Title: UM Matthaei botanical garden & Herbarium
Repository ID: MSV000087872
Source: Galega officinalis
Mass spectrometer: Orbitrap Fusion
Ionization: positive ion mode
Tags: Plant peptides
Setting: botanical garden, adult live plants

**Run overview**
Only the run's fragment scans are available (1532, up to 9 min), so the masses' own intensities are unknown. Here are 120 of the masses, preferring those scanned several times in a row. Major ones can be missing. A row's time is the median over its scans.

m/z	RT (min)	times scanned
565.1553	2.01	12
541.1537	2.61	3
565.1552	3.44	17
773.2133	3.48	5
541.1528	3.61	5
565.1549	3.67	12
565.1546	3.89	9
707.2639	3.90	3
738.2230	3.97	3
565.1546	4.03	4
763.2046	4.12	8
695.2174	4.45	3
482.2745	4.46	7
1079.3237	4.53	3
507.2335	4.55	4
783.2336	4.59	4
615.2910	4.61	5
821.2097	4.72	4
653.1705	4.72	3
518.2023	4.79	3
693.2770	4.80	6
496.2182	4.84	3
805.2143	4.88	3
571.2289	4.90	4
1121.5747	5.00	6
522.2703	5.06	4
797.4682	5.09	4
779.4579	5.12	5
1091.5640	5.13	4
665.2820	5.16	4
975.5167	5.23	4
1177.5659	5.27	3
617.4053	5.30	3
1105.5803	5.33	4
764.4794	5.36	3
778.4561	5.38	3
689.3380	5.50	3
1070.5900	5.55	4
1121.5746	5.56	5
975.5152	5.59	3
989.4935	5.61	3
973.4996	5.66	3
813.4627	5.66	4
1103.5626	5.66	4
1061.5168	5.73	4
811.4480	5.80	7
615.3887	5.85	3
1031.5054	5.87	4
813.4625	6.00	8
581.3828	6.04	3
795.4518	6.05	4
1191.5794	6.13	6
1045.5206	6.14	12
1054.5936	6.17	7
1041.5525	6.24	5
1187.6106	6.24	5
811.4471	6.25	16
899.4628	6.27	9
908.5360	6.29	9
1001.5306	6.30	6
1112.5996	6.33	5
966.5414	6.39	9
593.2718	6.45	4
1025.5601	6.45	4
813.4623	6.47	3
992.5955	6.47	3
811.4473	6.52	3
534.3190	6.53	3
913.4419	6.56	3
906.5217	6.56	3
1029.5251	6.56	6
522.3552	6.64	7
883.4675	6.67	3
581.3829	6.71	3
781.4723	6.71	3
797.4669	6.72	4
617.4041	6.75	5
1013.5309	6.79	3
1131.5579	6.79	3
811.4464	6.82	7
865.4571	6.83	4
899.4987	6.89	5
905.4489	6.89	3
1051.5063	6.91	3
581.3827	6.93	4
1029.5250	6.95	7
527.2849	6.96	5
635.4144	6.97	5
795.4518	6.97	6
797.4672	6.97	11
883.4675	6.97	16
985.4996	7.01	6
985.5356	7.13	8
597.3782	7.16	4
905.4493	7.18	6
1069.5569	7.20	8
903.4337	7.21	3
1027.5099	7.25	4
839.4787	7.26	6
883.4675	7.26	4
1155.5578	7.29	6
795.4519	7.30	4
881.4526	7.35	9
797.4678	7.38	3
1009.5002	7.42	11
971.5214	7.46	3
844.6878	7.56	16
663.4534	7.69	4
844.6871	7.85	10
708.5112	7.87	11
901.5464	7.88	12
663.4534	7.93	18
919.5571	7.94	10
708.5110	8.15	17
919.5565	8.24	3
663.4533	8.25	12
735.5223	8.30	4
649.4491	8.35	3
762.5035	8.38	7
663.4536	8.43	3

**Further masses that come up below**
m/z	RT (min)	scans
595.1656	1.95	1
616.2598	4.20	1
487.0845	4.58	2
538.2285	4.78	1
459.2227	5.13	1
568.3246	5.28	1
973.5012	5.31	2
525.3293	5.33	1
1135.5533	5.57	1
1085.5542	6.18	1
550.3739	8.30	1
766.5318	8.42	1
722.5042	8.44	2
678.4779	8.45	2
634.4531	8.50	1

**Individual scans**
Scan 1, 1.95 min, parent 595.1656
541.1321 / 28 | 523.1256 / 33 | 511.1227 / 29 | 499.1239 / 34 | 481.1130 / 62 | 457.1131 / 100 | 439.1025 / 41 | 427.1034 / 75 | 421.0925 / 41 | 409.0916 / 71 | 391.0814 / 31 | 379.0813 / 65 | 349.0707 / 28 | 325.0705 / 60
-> [M+H]+, C27H30O15, O=c1cc(-c2ccc(O)cc2)oc2c(C3OC(CO)C(O)C(O)C3O)c(O)c(C3OC(CO)C(O)C(O)C3O)c(O)c12, Vicenin 2 [level 2].
Peak assignments:
  325.0705 = C18H13O6+
  427.1034 = C22H19O9+ (C5H12O6 lost)
  457.1131 = C23H21O10+ (C4H10O5 lost)
  481.1130 = C25H21O10+
  499.1239 = C25H23O11+
  511.1227 = C26H23O11+
  523.1256 = C27H23O11+

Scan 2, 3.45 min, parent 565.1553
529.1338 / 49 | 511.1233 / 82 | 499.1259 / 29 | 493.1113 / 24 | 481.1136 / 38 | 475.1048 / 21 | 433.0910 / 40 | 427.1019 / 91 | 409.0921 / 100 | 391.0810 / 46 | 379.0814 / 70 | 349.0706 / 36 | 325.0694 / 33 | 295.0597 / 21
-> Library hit: Isoschaftoside; C26H28O14; [M+H]+; O=c1cc(-c2ccc(O)cc2)oc2c(C3OC(CO)C(O)C(O)C3O)c(O)c(C3OCC(O)C(O)C3O)c(O)c12. Alternative with the same formula: Schaftoside (O=c1cc(-c2ccc(O)cc2)oc2c(C3OCC(O)C(O)C3O)c(O)c(C3OC(CO)C(O)C(O)C3O)c(O)c12).
Peak assignments:
  295.0597 = C17H11O5+
  427.1019 = C22H19O9+ (C4H10O5 lost)
  433.0910 = C24H17O8+
  475.1048 = C26H19O9+
  481.1136 = C25H21O10+
  499.1259 = C25H23O11+
  511.1233 = C26H23O11+ (3 H2O lost)
  529.1338 = C26H25O12+ (2 H2O lost)

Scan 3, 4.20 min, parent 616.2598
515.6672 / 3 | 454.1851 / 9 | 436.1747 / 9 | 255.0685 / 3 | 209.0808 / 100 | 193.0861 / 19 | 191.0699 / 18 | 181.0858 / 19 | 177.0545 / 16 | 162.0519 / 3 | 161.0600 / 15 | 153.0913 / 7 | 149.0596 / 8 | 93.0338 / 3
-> [M+NH4]+ of C28H38O14; a weak lead is COc1cc(C=CCO)cc(OC)c1OC(CO)C(O)c1cc(OC)c(OC2OC(CO)C(O)C(O)C2O)c(OC)c1 or something close to it. Estimated probability 0.52. Class: Lignan glycosides.
Peak assignments:
  149.0596 = C9H9O2+
  153.0913 = C9H13O2+
  161.0600 = C10H9O2+
  177.0545 = C10H9O3+
  181.0858 = C10H13O3+
  191.0699 = C11H11O3+
  193.0861 = C11H13O3+
  209.0808 = C11H13O4+
  436.1747 = C25H26NO6+
  454.1851 = C25H28NO7+
Candidates for C28H38O14 [M+NH4]+, with the chance of each:
  COc1cc(C=CCO)cc(OC)c1OC(CO)C(O)c1cc(OC)c(OC2OC(CO)C(O)C(O)C2O)c(OC)c1 0.11
  COc1cc(C(O)C(COC2OC(CO)C(O)C(O)C2O)Oc2c(OC)cc(C=CCO)cc2OC)cc(OC)c1O 0.09
  COc1cc(C(O)C(CO)Oc2c(OC)cc(C=CCOC3OC(CO)C(O)C(O)C3O)cc2OC)cc(OC)c1O 0.04
  COc1cc(C(O)C(COC2C(O)OC(CO)C(O)C2O)Oc2c(OC)cc(C=CCO)cc2OC)cc(OC)c1O 0.03
  something else 0.73

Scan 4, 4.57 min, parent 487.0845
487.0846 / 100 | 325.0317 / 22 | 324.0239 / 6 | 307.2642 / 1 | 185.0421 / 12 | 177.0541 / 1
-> [M+Na]+ of C21H20O12; a weak lead is Hyperoside, O=c1c(OC2OC(CO)C(O)C(O)C2O)c(-c2ccc(O)c(O)c2)oc2cc(O)cc(O)c12 or something close to it. Estimated probability 0.65.
Peak assignments:
  185.0421 = C6H10NaO5+
  324.0239 = C15H9NaO7+•
  325.0317 = C15H10NaO7+ (C6H10O5 lost)
  487.0846 = C21H20NaO12+ (precursor)

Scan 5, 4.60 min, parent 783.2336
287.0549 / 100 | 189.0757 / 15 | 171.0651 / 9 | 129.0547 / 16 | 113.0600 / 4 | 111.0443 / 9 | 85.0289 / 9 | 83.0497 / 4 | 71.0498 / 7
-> [M+H]+ of C35H42O20; a weak lead is CC(=O)OC1C(C)OC(OCC2OC(Oc3c(-c4ccc(O)cc4)oc4cc(O)cc(O)c4c3=O)C(O)C(O)C2O)C(O)C1OC1OC(C)C(O)C(O)C1O or something close to it. Estimated probability 0.52.
Peak assignments:
  71.0498 = C4H7O+
  85.0289 = C4H5O2+
  111.0443 = C6H7O2+
  129.0547 = C6H9O3+
  171.0651 = C8H11O4+
  189.0757 = C8H13O5+
  287.0549 = C15H11O6+

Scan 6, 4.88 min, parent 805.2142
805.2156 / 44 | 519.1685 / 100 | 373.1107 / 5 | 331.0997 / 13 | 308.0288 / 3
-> [M+Na]+ of C35H42O20; a weak lead is CC(=O)OC1C(C)OC(OC2C(Oc3c(-c4ccc(O)cc4)oc4cc(O)cc(O)c4c3=O)OC(COC3OC(C)C(O)C(O)C3O)C(O)C2O)C(O)C1O or something close to it. Estimated probability 0.52. Class: Flavonoids.
Peak assignments:
  331.0997 = C12H20NaO9+
  373.1107 = C14H22NaO10+
  519.1685 = C20H32NaO14+
  805.2156 = C35H42NaO20+ (precursor)

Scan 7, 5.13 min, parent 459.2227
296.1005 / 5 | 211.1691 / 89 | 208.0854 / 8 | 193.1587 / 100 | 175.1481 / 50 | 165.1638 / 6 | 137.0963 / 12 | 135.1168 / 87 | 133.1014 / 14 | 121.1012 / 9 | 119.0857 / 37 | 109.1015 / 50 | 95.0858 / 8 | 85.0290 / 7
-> [M+H]+ of C22H34O10; a weak lead is CC1=CC(=O)CC(C)(C)C1CCC(C)OC1OC(COC(=O)CC(=O)O)C(O)C(O)C1O or something close to it. Estimated probability 0.69.
Peak assignments:
  85.0290 = C4H5O2+
  95.0858 = C7H11+
  109.1015 = C8H13+
  119.0857 = C9H11+
  121.1012 = C9H13+
  133.1014 = C10H13+
  135.1168 = C10H15+
  137.0963 = C9H13O+
  165.1638 = C12H21+
  175.1481 = C13H19+
  193.1587 = C13H21O+
  211.1691 = C13H23O2+

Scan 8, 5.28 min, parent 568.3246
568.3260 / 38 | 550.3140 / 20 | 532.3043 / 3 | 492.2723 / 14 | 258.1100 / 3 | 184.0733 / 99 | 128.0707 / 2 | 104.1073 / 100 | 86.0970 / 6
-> A weak lead: PC 18:1;O2, C26H50NO10P, [M+H]+. Estimated probability 0.82.
Peak assignments:
  86.0970 = C5H12N+
  104.1073 = C5H14NO+
  184.0733 = C5H15NO4P+
  492.2723 = C23H43NO8P+ (C3H8O2 lost)
  550.3140 = C26H49NO9P+ (H2O lost)
  568.3260 = C26H51NO10P+ (precursor)

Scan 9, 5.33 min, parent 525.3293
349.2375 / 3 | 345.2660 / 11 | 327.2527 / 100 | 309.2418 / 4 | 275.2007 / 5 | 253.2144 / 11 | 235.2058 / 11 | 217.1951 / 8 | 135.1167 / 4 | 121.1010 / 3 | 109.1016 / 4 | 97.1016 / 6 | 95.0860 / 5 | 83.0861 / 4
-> A weak lead: MGMG 16:0;O2, C25H48O11, [M+H]+. Estimated probability 0.73.
Peak assignments:
  83.0861 = C6H11+
  95.0860 = C7H11+
  97.1016 = C7H13+
  217.1951 = C16H25+
  235.2058 = C16H27O+
  275.2007 = C18H27O2+
  327.2527 = C19H35O4+ (C6H14O7 lost)

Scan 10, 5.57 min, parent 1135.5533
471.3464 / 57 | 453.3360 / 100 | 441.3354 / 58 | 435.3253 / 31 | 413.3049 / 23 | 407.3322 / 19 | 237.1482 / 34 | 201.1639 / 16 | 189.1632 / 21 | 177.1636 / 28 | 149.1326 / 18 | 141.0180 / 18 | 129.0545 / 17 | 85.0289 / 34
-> [M+H]+ of C54H86O25; a weak lead is CC1OC(OC2C(O)C(CO)OC(OC3C(O)C(OC4C(O)CC5(C)C(CCC6(C)C5CC=C5C7CC(C)(C)CCC7(C(=O)OC7OC(CO)C(O)C(O)C7O)CCC56C)C4(C)CO)OC(C(=O)O)C3O)C2O)C(O)C(O)C1O or something close to it. Estimated probability 0.52.
Peak assignments:
  85.0289 = C4H5O2+
  129.0545 = C6H9O3+
  141.0180 = C6H5O4+
  177.1636 = C13H21+
  189.1632 = C14H21+
  201.1639 = C15H21+
  237.1482 = C14H21O3+
  407.3322 = C29H43O+
  413.3049 = C27H41O3+
  435.3253 = C30H43O2+
  441.3354 = C29H45O3+
  453.3360 = C30H45O3+
  471.3464 = C30H47O4+

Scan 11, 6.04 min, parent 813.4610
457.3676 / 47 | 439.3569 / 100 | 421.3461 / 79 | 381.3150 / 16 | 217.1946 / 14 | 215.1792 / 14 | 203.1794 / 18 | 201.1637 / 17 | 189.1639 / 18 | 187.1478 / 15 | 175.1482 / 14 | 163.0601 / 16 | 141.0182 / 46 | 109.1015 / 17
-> [M+H]+ of C42H68O15; a weak lead is Kudzusaponin SA1, CC1(C)CC2C3=CCC4C5(C)CCC(OC6OC(C(=O)O)C(O)C(O)C6OC6OC(CO)C(O)C(O)C6O)C(C)(CO)C5CCC4(C)C3(C)CCC2(C)C(O)C1O or something close to it. Estimated probability 0.52.
Peak assignments:
  109.1015 = C8H13+
  141.0182 = C6H5O4+
  163.0601 = C6H11O5+
  175.1482 = C13H19+
  187.1478 = C14H19+
  189.1639 = C14H21+
  201.1637 = C15H21+
  203.1794 = C15H23+
  215.1792 = C16H23+
  217.1946 = C16H25+
  381.3150 = C27H41O+
  421.3461 = C30H45O+
  439.3569 = C30H47O2+
  457.3676 = C30H49O3+
Candidates for C42H68O15 [M+H]+, with the chance of each:
  Kudzusaponin SA1, CC1(C)CC2C3=CCC4C5(C)CCC(OC6OC(C(=O)O)C(O)C(O)C6OC6OC(CO)C(O)C(O)C6O)C(C)(CO)C5CCC4(C)C3(C)CCC2(C)C(O)C1O 0.16
  something else 0.84

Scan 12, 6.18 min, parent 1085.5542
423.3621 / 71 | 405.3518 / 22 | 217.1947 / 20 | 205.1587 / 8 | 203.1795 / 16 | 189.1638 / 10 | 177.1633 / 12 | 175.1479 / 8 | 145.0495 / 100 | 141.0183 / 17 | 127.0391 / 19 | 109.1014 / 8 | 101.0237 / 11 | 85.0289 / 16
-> [M+H]+ of C54H84O22; a weak lead is CC1=C(O)C(=O)CC(OC2CC(C)(C)CC3C4=CCC5C6(C)CCC(OC7OC(C(=O)O)C(O)C(O)C7OC7OC(CO)C(O)C(O)C7OC7OC(CO)C(O)C(O)C7O)C(C)(CO)C6CCC5(C)C4(C)CCC23C)O1 or something close to it. Estimated probability 0.51.
Peak assignments:
  85.0289 = C4H5O2+
  101.0237 = C4H5O3+
  109.1014 = C8H13+
  127.0391 = C6H7O3+
  141.0183 = C6H5O4+
  145.0495 = C6H9O4+
  175.1479 = C13H19+
  177.1633 = C13H21+
  189.1638 = C14H21+
  203.1795 = C15H23+
  205.1587 = C14H21O+
  217.1947 = C16H25+
  405.3518 = C30H45+
  423.3621 = C30H47O+

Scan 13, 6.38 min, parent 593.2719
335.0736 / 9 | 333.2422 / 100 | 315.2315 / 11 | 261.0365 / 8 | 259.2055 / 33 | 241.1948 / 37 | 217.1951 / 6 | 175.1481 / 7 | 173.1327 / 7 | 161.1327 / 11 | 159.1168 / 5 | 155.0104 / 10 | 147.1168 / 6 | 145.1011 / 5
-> Likely the lipid LPI 18:4 (C27H45O12P, [M+H]+). Estimated probability 0.83.
Peak assignments:
  145.1011 = C11H13+
  147.1168 = C11H15+
  155.0104 = C3H8O5P+
  159.1168 = C12H15+
  161.1327 = C12H17+
  173.1327 = C13H17+
  175.1481 = C13H19+
  217.1951 = C16H25+
  241.1948 = C18H25+
  259.2055 = C18H27O+
  261.0365 = C6H14O9P+
  315.2315 = C21H31O2+
  333.2422 = C21H33O3+
  335.0736 = C9H20O11P+

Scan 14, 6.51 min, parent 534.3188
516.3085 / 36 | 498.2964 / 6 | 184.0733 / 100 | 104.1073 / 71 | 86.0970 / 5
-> Likely the lipid PC 18:2 (C26H48NO8P, [M+H]+). Estimated probability 0.88.
Peak assignments:
  86.0970 = C5H12N+
  104.1073 = C5H14NO+
  184.0733 = C5H15NO4P+
  516.3085 = C26H47NO7P+ (H2O lost)

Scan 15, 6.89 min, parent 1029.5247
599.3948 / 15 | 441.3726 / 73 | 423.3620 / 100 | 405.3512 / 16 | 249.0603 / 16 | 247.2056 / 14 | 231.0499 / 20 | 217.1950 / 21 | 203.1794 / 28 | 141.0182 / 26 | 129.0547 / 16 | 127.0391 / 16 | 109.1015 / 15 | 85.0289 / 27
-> [M+H]+ of C51H80O21; probably Pisumsaponin I, CC1OC(OC2C(OC3C(OC4CCC5(C)C(CCC6(C)C5CC=C5C7CC(C)(C)CC(OC(=O)CC(=O)O)C7(C)CCC56C)C4(C)CO)OC(C(=O)O)C(O)C3O)OC(CO)C(O)C2O)C(O)C(O)C1O or a near isomer. Estimated probability 0.80. Class: Prenol lipids.
Peak assignments:
  85.0289 = C4H5O2+
  109.1015 = C8H13+
  127.0391 = C6H7O3+
  129.0547 = C6H9O3+
  141.0182 = C6H5O4+
  203.1794 = C15H23+
  217.1950 = C16H25+
  231.0499 = C9H11O7+
  247.2056 = C17H27O+
  249.0603 = C9H13O8+
  405.3512 = C30H45+
  423.3620 = C30H47O+
  441.3726 = C30H49O2+
  599.3948 = C36H55O7+
Candidates for C51H80O21 [M+H]+, with the chance of each:
  Pisumsaponin I, CC1OC(OC2C(OC3C(OC4CCC5(C)C(CCC6(C)C5CC=C5C7CC(C)(C)CC(OC(=O)CC(=O)O)C7(C)CCC56C)C4(C)CO)OC(C(=O)O)C(O)C3O)OC(CO)C(O)C2O)C(O)C(O)C1O 0.08
  3-(4'O-Malonyl)Rha(1-2)Gal(1-2)GluA-Soyasaponenol B( NMR), CC1OC(OC2C(OC3C(OC4CCC5(C)C(CCC6(C)C5CC=C5C7CC(C)(C)CC(O)C7(C)CCC56C)C4(C)CO)OC(C(=O)O)C(O)C3O)OC(CO)C(O)C2O)C(O)C(O)C1OC(=O)CC(=O)O 0.06
  something else 0.86

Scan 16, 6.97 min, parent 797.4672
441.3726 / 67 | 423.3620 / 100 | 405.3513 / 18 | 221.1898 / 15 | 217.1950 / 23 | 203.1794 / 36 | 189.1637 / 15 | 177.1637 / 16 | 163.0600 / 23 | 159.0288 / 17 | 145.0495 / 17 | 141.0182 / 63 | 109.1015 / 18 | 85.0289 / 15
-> [M+H]+ of C42H68O14; a weak lead is Soyasaponin III, CC1(C)CC(O)C2(C)CCC3(C)C(=CCC4C5(C)CCC(OC6OC(C(=O)O)C(O)C(O)C6OC6OC(CO)C(O)C(O)C6O)C(C)(CO)C5CCC43C)C2C1 or something close to it. Estimated probability 0.52.
Peak assignments:
  85.0289 = C4H5O2+
  109.1015 = C8H13+
  141.0182 = C6H5O4+
  145.0495 = C6H9O4+
  159.0288 = C6H7O5+
  163.0600 = C6H11O5+
  177.1637 = C13H21+
  189.1637 = C14H21+
  203.1794 = C15H23+
  217.1950 = C16H25+
  221.1898 = C15H25O+
  405.3513 = C30H45+
  423.3620 = C30H47O+
  441.3726 = C30H49O2+
Candidates for C42H68O14 [M+H]+, with the chance of each:
  Soyasaponin III, CC1(C)CC(O)C2(C)CCC3(C)C(=CCC4C5(C)CCC(OC6OC(C(=O)O)C(O)C(O)C6OC6OC(CO)C(O)C(O)C6O)C(C)(CO)C5CCC43C)C2C1 0.29
  something else 0.71

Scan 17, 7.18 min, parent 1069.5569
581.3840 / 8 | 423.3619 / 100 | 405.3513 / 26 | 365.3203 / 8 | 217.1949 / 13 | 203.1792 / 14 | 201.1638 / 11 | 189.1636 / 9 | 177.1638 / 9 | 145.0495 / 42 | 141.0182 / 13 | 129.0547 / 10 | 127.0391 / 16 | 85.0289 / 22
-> [M+H]+ of C54H84O21; probably Soyasaponin bg, CC1=C(O)C(=O)CC(OC2CC(C)(C)CC3C4=CCC5C6(C)CCC(OC7OC(C(=O)O)C(O)C(O)C7OC7OC(CO)C(O)C(O)C7OC7OC(C)C(O)C(O)C7O)C(C)(CO)C6CCC5(C)C4(C)CCC23C)O1 or a near isomer. Estimated probability 0.84.
Peak assignments:
  85.0289 = C4H5O2+
  127.0391 = C6H7O3+
  129.0547 = C6H9O3+
  141.0182 = C6H5O4+
  145.0495 = C6H9O4+
  177.1638 = C13H21+
  189.1636 = C14H21+
  201.1638 = C15H21+
  203.1792 = C15H23+
  217.1949 = C16H25+
  365.3203 = C27H41+
  405.3513 = C30H45+
  423.3619 = C30H47O+
Candidates, with the chance of each:
  Soyasaponin bg, CC1=C(O)C(=O)CC(OC2CC(C)(C)CC3C4=CCC5C6(C)CCC(OC7OC(C(=O)O)C(O)C(O)C7OC7OC(CO)C(O)C(O)C7OC7OC(C)C(O)C(O)C7O)C(C)(CO)C6CCC5(C)C4(C)CCC23C)O1 as [M+H]+ 0.20
  Primulic acid, CC1OC(OC2C(OC3CCC4(C)C(CCC5(C)C4CC=C4C6CC(C)(C)CCC6(CO)C(O)CC45C)C3(C)C)OC(C(=O)O)C(OC3OC(COC4OC(CO)C(O)C(O)C4O)C(O)C(O)C3O)C2O)C(O)C(O)C1O as [M+H-2H2O]+ 0.03
  something else 0.77

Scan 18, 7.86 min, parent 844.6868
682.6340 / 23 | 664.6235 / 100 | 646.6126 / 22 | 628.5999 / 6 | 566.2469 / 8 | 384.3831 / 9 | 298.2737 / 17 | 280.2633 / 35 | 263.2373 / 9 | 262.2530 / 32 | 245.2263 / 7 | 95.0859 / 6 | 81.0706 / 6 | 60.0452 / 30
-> A weak lead: HexCer 42:1;O4, C48H93NO10, [M+H]+. Estimated probability 0.62.
Peak assignments:
  60.0452 = C2H6NO+
  81.0706 = C6H9+
  95.0859 = C7H11+
  245.2263 = C18H29+
  262.2530 = C18H32N+
  263.2373 = C18H31O+
  280.2633 = C18H34NO+
  298.2737 = C18H36NO2+
  384.3831 = C24H50NO2+
  646.6126 = C42H80NO3+ (C6H14O7 lost)
  664.6235 = C42H82NO4+ (C6H12O6 lost)
  682.6340 = C42H84NO5+ (C6H10O5 lost)

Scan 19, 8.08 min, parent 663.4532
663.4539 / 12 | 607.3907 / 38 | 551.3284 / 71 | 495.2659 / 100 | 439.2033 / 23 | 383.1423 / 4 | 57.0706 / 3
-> [M+H]+, C42H63O4P, CC(C)(C)c1ccc(OP(=O)(Oc2ccc(C(C)(C)C)cc2C(C)(C)C)Oc2ccc(C(C)(C)C)cc2C(C)(C)C)c(C(C)(C)C)c1, Tris(2,4-di-tert-butylphenyl)phosphate [level 2].
Peak assignments:
  383.1423 = C22H24O4P+
  439.2033 = C26H32O4P+
  495.2659 = C30H40O4P+ (C12H24 lost)
  551.3284 = C34H48O4P+ (C8H16 lost)
  607.3907 = C38H56O4P+ (C4H8 lost)
  663.4539 = C42H64O4P+ (precursor)

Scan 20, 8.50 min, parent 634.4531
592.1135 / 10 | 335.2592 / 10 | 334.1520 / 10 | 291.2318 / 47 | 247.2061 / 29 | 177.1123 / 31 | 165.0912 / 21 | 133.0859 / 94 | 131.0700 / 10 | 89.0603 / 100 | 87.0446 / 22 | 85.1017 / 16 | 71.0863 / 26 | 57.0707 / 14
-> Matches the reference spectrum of Nonoxynol-9. Formula C33H60O10, ion [M+NH4]+, structure CCCCCCCCCc1ccc(OCCOCCOCCOCCOCCOCCOCCOCCOCCO)cc1.
Peak assignments:
  57.0707 = C4H9+ (*CCCC)
  71.0863 = C5H11+ (*CCCCC)
  85.1017 = C6H13+ (*CCCCCC)
  87.0446 = C4H7O2+
  89.0603 = C4H9O2+ (*CCOCCO)
  131.0700 = C6H11O3+
  133.0859 = C6H13O3+ (*CCOCCOCCO)
  165.0912 = C10H13O2+
  177.1123 = C8H17O4+ (*CCOCCOCCOCCO)
  247.2061 = C17H27O+ (*CCOc1ccc(CCCCCCCCC)cc1)
  291.2318 = C19H31O2+ (*CCOCCOc1ccc(CCCCCCCCC)cc1)
  335.2592 = C21H35O3+ (*CCOCCOCCOc1ccc(CCCCCCCCC)cc1)

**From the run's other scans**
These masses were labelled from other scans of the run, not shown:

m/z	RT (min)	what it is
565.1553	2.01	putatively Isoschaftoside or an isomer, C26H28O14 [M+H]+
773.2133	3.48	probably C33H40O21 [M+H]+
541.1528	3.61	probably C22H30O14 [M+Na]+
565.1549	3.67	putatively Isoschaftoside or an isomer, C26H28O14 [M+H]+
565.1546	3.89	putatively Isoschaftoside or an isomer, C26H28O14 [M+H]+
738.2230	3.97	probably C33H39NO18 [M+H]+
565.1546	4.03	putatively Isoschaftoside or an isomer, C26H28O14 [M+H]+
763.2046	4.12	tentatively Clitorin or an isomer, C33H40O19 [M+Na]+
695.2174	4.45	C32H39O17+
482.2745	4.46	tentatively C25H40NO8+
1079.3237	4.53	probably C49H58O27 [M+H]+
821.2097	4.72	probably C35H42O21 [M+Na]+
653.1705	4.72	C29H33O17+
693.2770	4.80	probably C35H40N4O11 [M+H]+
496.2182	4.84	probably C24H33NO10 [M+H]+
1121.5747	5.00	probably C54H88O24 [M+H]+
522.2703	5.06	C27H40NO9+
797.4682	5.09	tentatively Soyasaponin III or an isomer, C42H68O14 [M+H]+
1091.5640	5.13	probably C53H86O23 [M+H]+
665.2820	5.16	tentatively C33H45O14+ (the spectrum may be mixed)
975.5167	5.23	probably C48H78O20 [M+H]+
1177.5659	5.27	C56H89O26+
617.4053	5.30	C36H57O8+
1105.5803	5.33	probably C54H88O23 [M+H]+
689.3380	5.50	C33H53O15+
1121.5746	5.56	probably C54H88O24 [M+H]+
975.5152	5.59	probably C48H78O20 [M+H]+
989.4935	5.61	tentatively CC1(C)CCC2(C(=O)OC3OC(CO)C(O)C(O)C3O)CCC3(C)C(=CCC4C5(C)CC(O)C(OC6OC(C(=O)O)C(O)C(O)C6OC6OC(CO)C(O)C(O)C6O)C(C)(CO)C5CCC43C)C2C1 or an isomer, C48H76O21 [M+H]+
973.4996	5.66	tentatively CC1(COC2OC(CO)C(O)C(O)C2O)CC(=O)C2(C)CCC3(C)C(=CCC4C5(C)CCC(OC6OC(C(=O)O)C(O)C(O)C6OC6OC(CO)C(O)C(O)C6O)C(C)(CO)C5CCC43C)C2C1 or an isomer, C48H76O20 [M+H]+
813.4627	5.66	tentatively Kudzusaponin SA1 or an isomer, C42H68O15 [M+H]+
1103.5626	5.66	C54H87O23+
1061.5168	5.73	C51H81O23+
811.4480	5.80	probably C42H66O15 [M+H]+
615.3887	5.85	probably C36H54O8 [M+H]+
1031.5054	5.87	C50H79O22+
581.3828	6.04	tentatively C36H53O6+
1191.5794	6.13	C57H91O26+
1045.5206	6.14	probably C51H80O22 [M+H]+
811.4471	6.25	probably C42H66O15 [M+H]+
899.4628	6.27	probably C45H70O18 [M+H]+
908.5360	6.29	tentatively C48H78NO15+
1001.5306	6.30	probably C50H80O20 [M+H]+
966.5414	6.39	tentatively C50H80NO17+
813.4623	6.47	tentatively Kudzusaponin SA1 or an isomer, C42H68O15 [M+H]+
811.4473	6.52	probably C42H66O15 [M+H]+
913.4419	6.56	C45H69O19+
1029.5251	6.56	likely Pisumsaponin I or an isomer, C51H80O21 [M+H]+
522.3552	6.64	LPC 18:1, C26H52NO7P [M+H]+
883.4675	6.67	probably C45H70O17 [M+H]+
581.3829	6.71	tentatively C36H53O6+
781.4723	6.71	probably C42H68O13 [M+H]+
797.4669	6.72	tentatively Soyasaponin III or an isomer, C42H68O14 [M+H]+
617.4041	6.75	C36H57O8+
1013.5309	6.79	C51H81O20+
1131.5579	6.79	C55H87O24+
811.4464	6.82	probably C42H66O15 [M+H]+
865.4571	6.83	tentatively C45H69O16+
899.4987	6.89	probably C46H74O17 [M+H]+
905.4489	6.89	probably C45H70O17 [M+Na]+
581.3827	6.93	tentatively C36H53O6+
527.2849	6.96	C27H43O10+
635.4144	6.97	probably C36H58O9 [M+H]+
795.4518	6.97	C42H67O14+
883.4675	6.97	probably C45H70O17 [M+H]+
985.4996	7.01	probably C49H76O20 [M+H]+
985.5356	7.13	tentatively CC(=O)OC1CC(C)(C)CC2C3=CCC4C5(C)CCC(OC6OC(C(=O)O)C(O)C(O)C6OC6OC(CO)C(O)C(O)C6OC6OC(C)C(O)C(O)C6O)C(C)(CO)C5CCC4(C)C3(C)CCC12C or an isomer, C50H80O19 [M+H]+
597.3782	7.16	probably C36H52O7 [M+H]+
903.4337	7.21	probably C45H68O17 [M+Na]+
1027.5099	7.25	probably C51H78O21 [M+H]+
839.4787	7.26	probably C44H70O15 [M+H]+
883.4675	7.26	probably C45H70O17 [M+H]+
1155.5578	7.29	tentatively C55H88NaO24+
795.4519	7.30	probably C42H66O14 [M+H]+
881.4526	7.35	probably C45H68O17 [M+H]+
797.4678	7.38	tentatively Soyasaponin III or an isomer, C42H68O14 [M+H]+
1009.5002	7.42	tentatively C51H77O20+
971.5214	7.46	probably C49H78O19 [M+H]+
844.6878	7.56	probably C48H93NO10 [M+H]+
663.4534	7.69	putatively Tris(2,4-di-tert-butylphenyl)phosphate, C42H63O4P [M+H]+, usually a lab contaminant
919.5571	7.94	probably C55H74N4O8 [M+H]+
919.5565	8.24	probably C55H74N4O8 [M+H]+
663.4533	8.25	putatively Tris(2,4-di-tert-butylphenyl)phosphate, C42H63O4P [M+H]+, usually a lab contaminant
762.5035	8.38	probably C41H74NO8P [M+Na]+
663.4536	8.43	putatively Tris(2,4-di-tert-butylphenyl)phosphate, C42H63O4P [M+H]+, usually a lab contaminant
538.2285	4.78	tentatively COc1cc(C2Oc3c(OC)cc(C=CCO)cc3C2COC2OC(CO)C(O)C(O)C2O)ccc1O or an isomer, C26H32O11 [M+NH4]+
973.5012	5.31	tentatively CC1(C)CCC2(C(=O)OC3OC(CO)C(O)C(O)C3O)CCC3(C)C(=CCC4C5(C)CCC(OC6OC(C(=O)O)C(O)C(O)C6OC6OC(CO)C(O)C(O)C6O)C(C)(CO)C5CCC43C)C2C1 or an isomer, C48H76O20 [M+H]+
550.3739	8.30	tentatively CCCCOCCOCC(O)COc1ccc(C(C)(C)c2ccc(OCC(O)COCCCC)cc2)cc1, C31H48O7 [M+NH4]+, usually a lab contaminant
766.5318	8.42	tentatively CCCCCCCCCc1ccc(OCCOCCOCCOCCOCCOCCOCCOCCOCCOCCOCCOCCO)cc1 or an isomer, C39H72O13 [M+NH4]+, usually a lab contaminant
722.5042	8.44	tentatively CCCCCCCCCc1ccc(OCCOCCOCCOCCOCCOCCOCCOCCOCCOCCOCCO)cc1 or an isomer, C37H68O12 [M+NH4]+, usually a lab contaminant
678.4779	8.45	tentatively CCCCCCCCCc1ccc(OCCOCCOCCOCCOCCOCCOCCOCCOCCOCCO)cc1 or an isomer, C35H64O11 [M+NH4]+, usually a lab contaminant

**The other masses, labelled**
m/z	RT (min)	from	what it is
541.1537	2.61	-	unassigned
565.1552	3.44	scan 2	putatively Isoschaftoside or an isomer, C26H28O14 [M+H]+
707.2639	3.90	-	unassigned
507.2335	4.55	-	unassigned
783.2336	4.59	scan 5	tentatively CC(=O)OC1C(C)OC(OCC2OC(Oc3c(-c4ccc(O)cc4)oc4cc(O)cc(O)c4c3=O)C(O)C(O)C2O)C(O)C1OC1OC(C)C(O)C(O)C1O or an isomer, C35H42O20 [M+H]+
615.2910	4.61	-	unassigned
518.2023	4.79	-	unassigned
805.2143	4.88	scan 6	tentatively CC(=O)OC1C(C)OC(OC2C(Oc3c(-c4ccc(O)cc4)oc4cc(O)cc(O)c4c3=O)OC(COC3OC(C)C(O)C(O)C3O)C(O)C2O)C(O)C1O or an isomer, C35H42O20 [M+Na]+
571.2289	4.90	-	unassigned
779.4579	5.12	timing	probably [M+H-H2O]+ of the molecule that gives 797.4682 (tentatively Soyasaponin III or an isomer)
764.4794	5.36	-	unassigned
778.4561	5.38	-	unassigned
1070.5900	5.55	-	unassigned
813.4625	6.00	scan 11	tentatively Kudzusaponin SA1 or an isomer, C42H68O15 [M+H]+
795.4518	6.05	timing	probably [M+H-H2O]+ of the molecule that gives 813.4625 (tentatively Kudzusaponin SA1 or an isomer)
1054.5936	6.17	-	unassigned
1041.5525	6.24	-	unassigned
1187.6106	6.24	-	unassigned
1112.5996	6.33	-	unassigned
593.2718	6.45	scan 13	likely LPI 18:4, C27H45O12P [M+H]+
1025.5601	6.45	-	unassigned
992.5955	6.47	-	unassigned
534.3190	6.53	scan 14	likely PC 18:2, C26H48NO8P [M+H]+
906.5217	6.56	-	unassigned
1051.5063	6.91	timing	probably [M+Na]+ of the molecule that gives 1029.5250 (likely Pisumsaponin I or an isomer)
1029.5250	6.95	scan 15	likely Pisumsaponin I or an isomer, C51H80O21 [M+H]+
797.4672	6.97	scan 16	tentatively Soyasaponin III or an isomer, C42H68O14 [M+H]+
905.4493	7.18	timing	probably [M+Na]+ of the molecule that gives 883.4675 (C45H70O17)
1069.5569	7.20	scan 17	likely Soyasaponin bg or an isomer, C54H84O21 [M+H]+
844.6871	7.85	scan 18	tentatively HexCer 42:1;O4, C48H93NO10 [M+H]+
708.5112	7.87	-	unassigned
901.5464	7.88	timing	probably [M+H-H2O]+ of the molecule that gives 919.5571 (C55H74N4O8)
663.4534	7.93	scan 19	putatively Tris(2,4-di-tert-butylphenyl)phosphate, C42H63O4P [M+H]+, usually a lab contaminant
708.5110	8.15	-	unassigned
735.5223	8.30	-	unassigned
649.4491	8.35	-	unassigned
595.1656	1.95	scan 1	putatively Vicenin 2, C27H30O15 [M+H]+
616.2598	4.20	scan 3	tentatively COc1cc(C=CCO)cc(OC)c1OC(CO)C(O)c1cc(OC)c(OC2OC(CO)C(O)C(O)C2O)c(OC)c1 or an isomer, C28H38O14 [M+NH4]+
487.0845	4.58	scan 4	tentatively Hyperoside or an isomer, C21H20O12 [M+Na]+
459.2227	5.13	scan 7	tentatively CC1=CC(=O)CC(C)(C)C1CCC(C)OC1OC(COC(=O)CC(=O)O)C(O)C(O)C1O or an isomer, C22H34O10 [M+H]+
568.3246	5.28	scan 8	tentatively PC 18:1;O2, C26H50NO10P [M+H]+
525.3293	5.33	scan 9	tentatively MGMG 16:0;O2, C25H48O11 [M+H]+
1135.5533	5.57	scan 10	tentatively CC1OC(OC2C(O)C(CO)OC(OC3C(O)C(OC4C(O)CC5(C)C(CCC6(C)C5CC=C5C7CC(C)(C)CCC7(C(=O)OC7OC(CO)C(O)C(O)C7O)CCC56C)C4(C)CO)OC(C(=O)O)C3O)C2O)C(O)C(O)C1O or an isomer, C54H86O25 [M+H]+
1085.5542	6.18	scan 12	tentatively CC1=C(O)C(=O)CC(OC2CC(C)(C)CC3C4=CCC5C6(C)CCC(OC7OC(C(=O)O)C(O)C(O)C7OC7OC(CO)C(O)C(O)C7OC7OC(CO)C(O)C(O)C7O)C(C)(CO)C6CCC5(C)C4(C)CCC23C)O1 or an isomer, C54H84O22 [M+H]+
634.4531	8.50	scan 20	putatively Nonoxynol-9, C33H60O10 [M+NH4]+, usually a lab contaminant

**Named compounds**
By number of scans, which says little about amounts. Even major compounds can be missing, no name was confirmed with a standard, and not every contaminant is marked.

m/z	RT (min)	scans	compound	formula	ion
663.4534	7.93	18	putatively Tris(2,4-di-tert-butylphenyl)phosphate, usually a lab contaminant	C42H63O4P	[M+H]+
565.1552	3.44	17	putatively Isoschaftoside or an isomer	C26H28O14	[M+H]+
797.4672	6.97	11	tentatively Soyasaponin III or an isomer	C42H68O14	[M+H]+
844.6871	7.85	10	tentatively HexCer 42:1;O4	C48H93NO10	[M+H]+
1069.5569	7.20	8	likely Soyasaponin bg or an isomer	C54H84O21	[M+H]+
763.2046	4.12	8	tentatively Clitorin or an isomer	C33H40O19	[M+Na]+
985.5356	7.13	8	tentatively CC(=O)OC1CC(C)(C)CC2C3=CCC4C5(C)CCC(OC6OC(C(=O)O)C(O)C(O)C6OC6OC(CO)C(O)C(O)C6OC6OC(C)C(O)C(O)C6O)C(C)(CO)C5CCC4(C)C3(C)CCC12C or an isomer	C50H80O19	[M+H]+
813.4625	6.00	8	tentatively Kudzusaponin SA1 or an isomer	C42H68O15	[M+H]+
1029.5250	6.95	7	likely Pisumsaponin I or an isomer	C51H80O21	[M+H]+
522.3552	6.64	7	LPC 18:1	C26H52NO7P	[M+H]+
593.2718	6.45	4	likely LPI 18:4	C27H45O12P	[M+H]+
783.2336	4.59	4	tentatively CC(=O)OC1C(C)OC(OCC2OC(Oc3c(-c4ccc(O)cc4)oc4cc(O)cc(O)c4c3=O)C(O)C(O)C2O)C(O)C1OC1OC(C)C(O)C(O)C1O or an isomer	C35H42O20	[M+H]+
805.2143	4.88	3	tentatively CC(=O)OC1C(C)OC(OC2C(Oc3c(-c4ccc(O)cc4)oc4cc(O)cc(O)c4c3=O)OC(COC3OC(C)C(O)C(O)C3O)C(O)C2O)C(O)C1O or an isomer	C35H42O20	[M+Na]+
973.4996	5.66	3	tentatively CC1(COC2OC(CO)C(O)C(O)C2O)CC(=O)C2(C)CCC3(C)C(=CCC4C5(C)CCC(OC6OC(C(=O)O)C(O)C(O)C6OC6OC(CO)C(O)C(O)C6O)C(C)(CO)C5CCC43C)C2C1 or an isomer	C48H76O20	[M+H]+
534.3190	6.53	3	likely PC 18:2	C26H48NO8P	[M+H]+
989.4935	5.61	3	tentatively CC1(C)CCC2(C(=O)OC3OC(CO)C(O)C(O)C3O)CCC3(C)C(=CCC4C5(C)CC(O)C(OC6OC(C(=O)O)C(O)C(O)C6OC6OC(CO)C(O)C(O)C6O)C(C)(CO)C5CCC43C)C2C1 or an isomer	C48H76O21	[M+H]+
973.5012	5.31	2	tentatively CC1(C)CCC2(C(=O)OC3OC(CO)C(O)C(O)C3O)CCC3(C)C(=CCC4C5(C)CCC(OC6OC(C(=O)O)C(O)C(O)C6OC6OC(CO)C(O)C(O)C6O)C(C)(CO)C5CCC43C)C2C1 or an isomer	C48H76O20	[M+H]+
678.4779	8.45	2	tentatively CCCCCCCCCc1ccc(OCCOCCOCCOCCOCCOCCOCCOCCOCCOCCO)cc1 or an isomer, usually a lab contaminant	C35H64O11	[M+NH4]+
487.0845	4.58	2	tentatively Hyperoside or an isomer	C21H20O12	[M+Na]+
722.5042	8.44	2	tentatively CCCCCCCCCc1ccc(OCCOCCOCCOCCOCCOCCOCCOCCOCCOCCOCCO)cc1 or an isomer, usually a lab contaminant	C37H68O12	[M+NH4]+
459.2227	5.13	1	tentatively CC1=CC(=O)CC(C)(C)C1CCC(C)OC1OC(COC(=O)CC(=O)O)C(O)C(O)C1O or an isomer	C22H34O10	[M+H]+
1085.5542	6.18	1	tentatively CC1=C(O)C(=O)CC(OC2CC(C)(C)CC3C4=CCC5C6(C)CCC(OC7OC(C(=O)O)C(O)C(O)C7OC7OC(CO)C(O)C(O)C7OC7OC(CO)C(O)C(O)C7O)C(C)(CO)C6CCC5(C)C4(C)CCC23C)O1 or an isomer	C54H84O22	[M+H]+
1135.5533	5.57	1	tentatively CC1OC(OC2C(O)C(CO)OC(OC3C(O)C(OC4C(O)CC5(C)C(CCC6(C)C5CC=C5C7CC(C)(C)CCC7(C(=O)OC7OC(CO)C(O)C(O)C7O)CCC56C)C4(C)CO)OC(C(=O)O)C3O)C2O)C(O)C(O)C1O or an isomer	C54H86O25	[M+H]+
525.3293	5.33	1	tentatively MGMG 16:0;O2	C25H48O11	[M+H]+
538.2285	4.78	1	tentatively COc1cc(C2Oc3c(OC)cc(C=CCO)cc3C2COC2OC(CO)C(O)C(O)C2O)ccc1O or an isomer	C26H32O11	[M+NH4]+
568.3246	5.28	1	tentatively PC 18:1;O2	C26H50NO10P	[M+H]+
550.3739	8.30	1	tentatively CCCCOCCOCC(O)COc1ccc(C(C)(C)c2ccc(OCC(O)COCCCC)cc2)cc1, usually a lab contaminant	C31H48O7	[M+NH4]+
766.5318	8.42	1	tentatively CCCCCCCCCc1ccc(OCCOCCOCCOCCOCCOCCOCCOCCOCCOCCOCCOCCO)cc1 or an isomer, usually a lab contaminant	C39H72O13	[M+NH4]+
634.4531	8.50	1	putatively Nonoxynol-9, usually a lab contaminant	C33H60O10	[M+NH4]+
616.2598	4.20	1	tentatively COc1cc(C=CCO)cc(OC)c1OC(CO)C(O)c1cc(OC)c(OC2OC(CO)C(O)C(O)C2O)c(OC)c1 or an isomer	C28H38O14	[M+NH4]+
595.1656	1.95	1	putatively Vicenin 2	C27H30O15	[M+H]+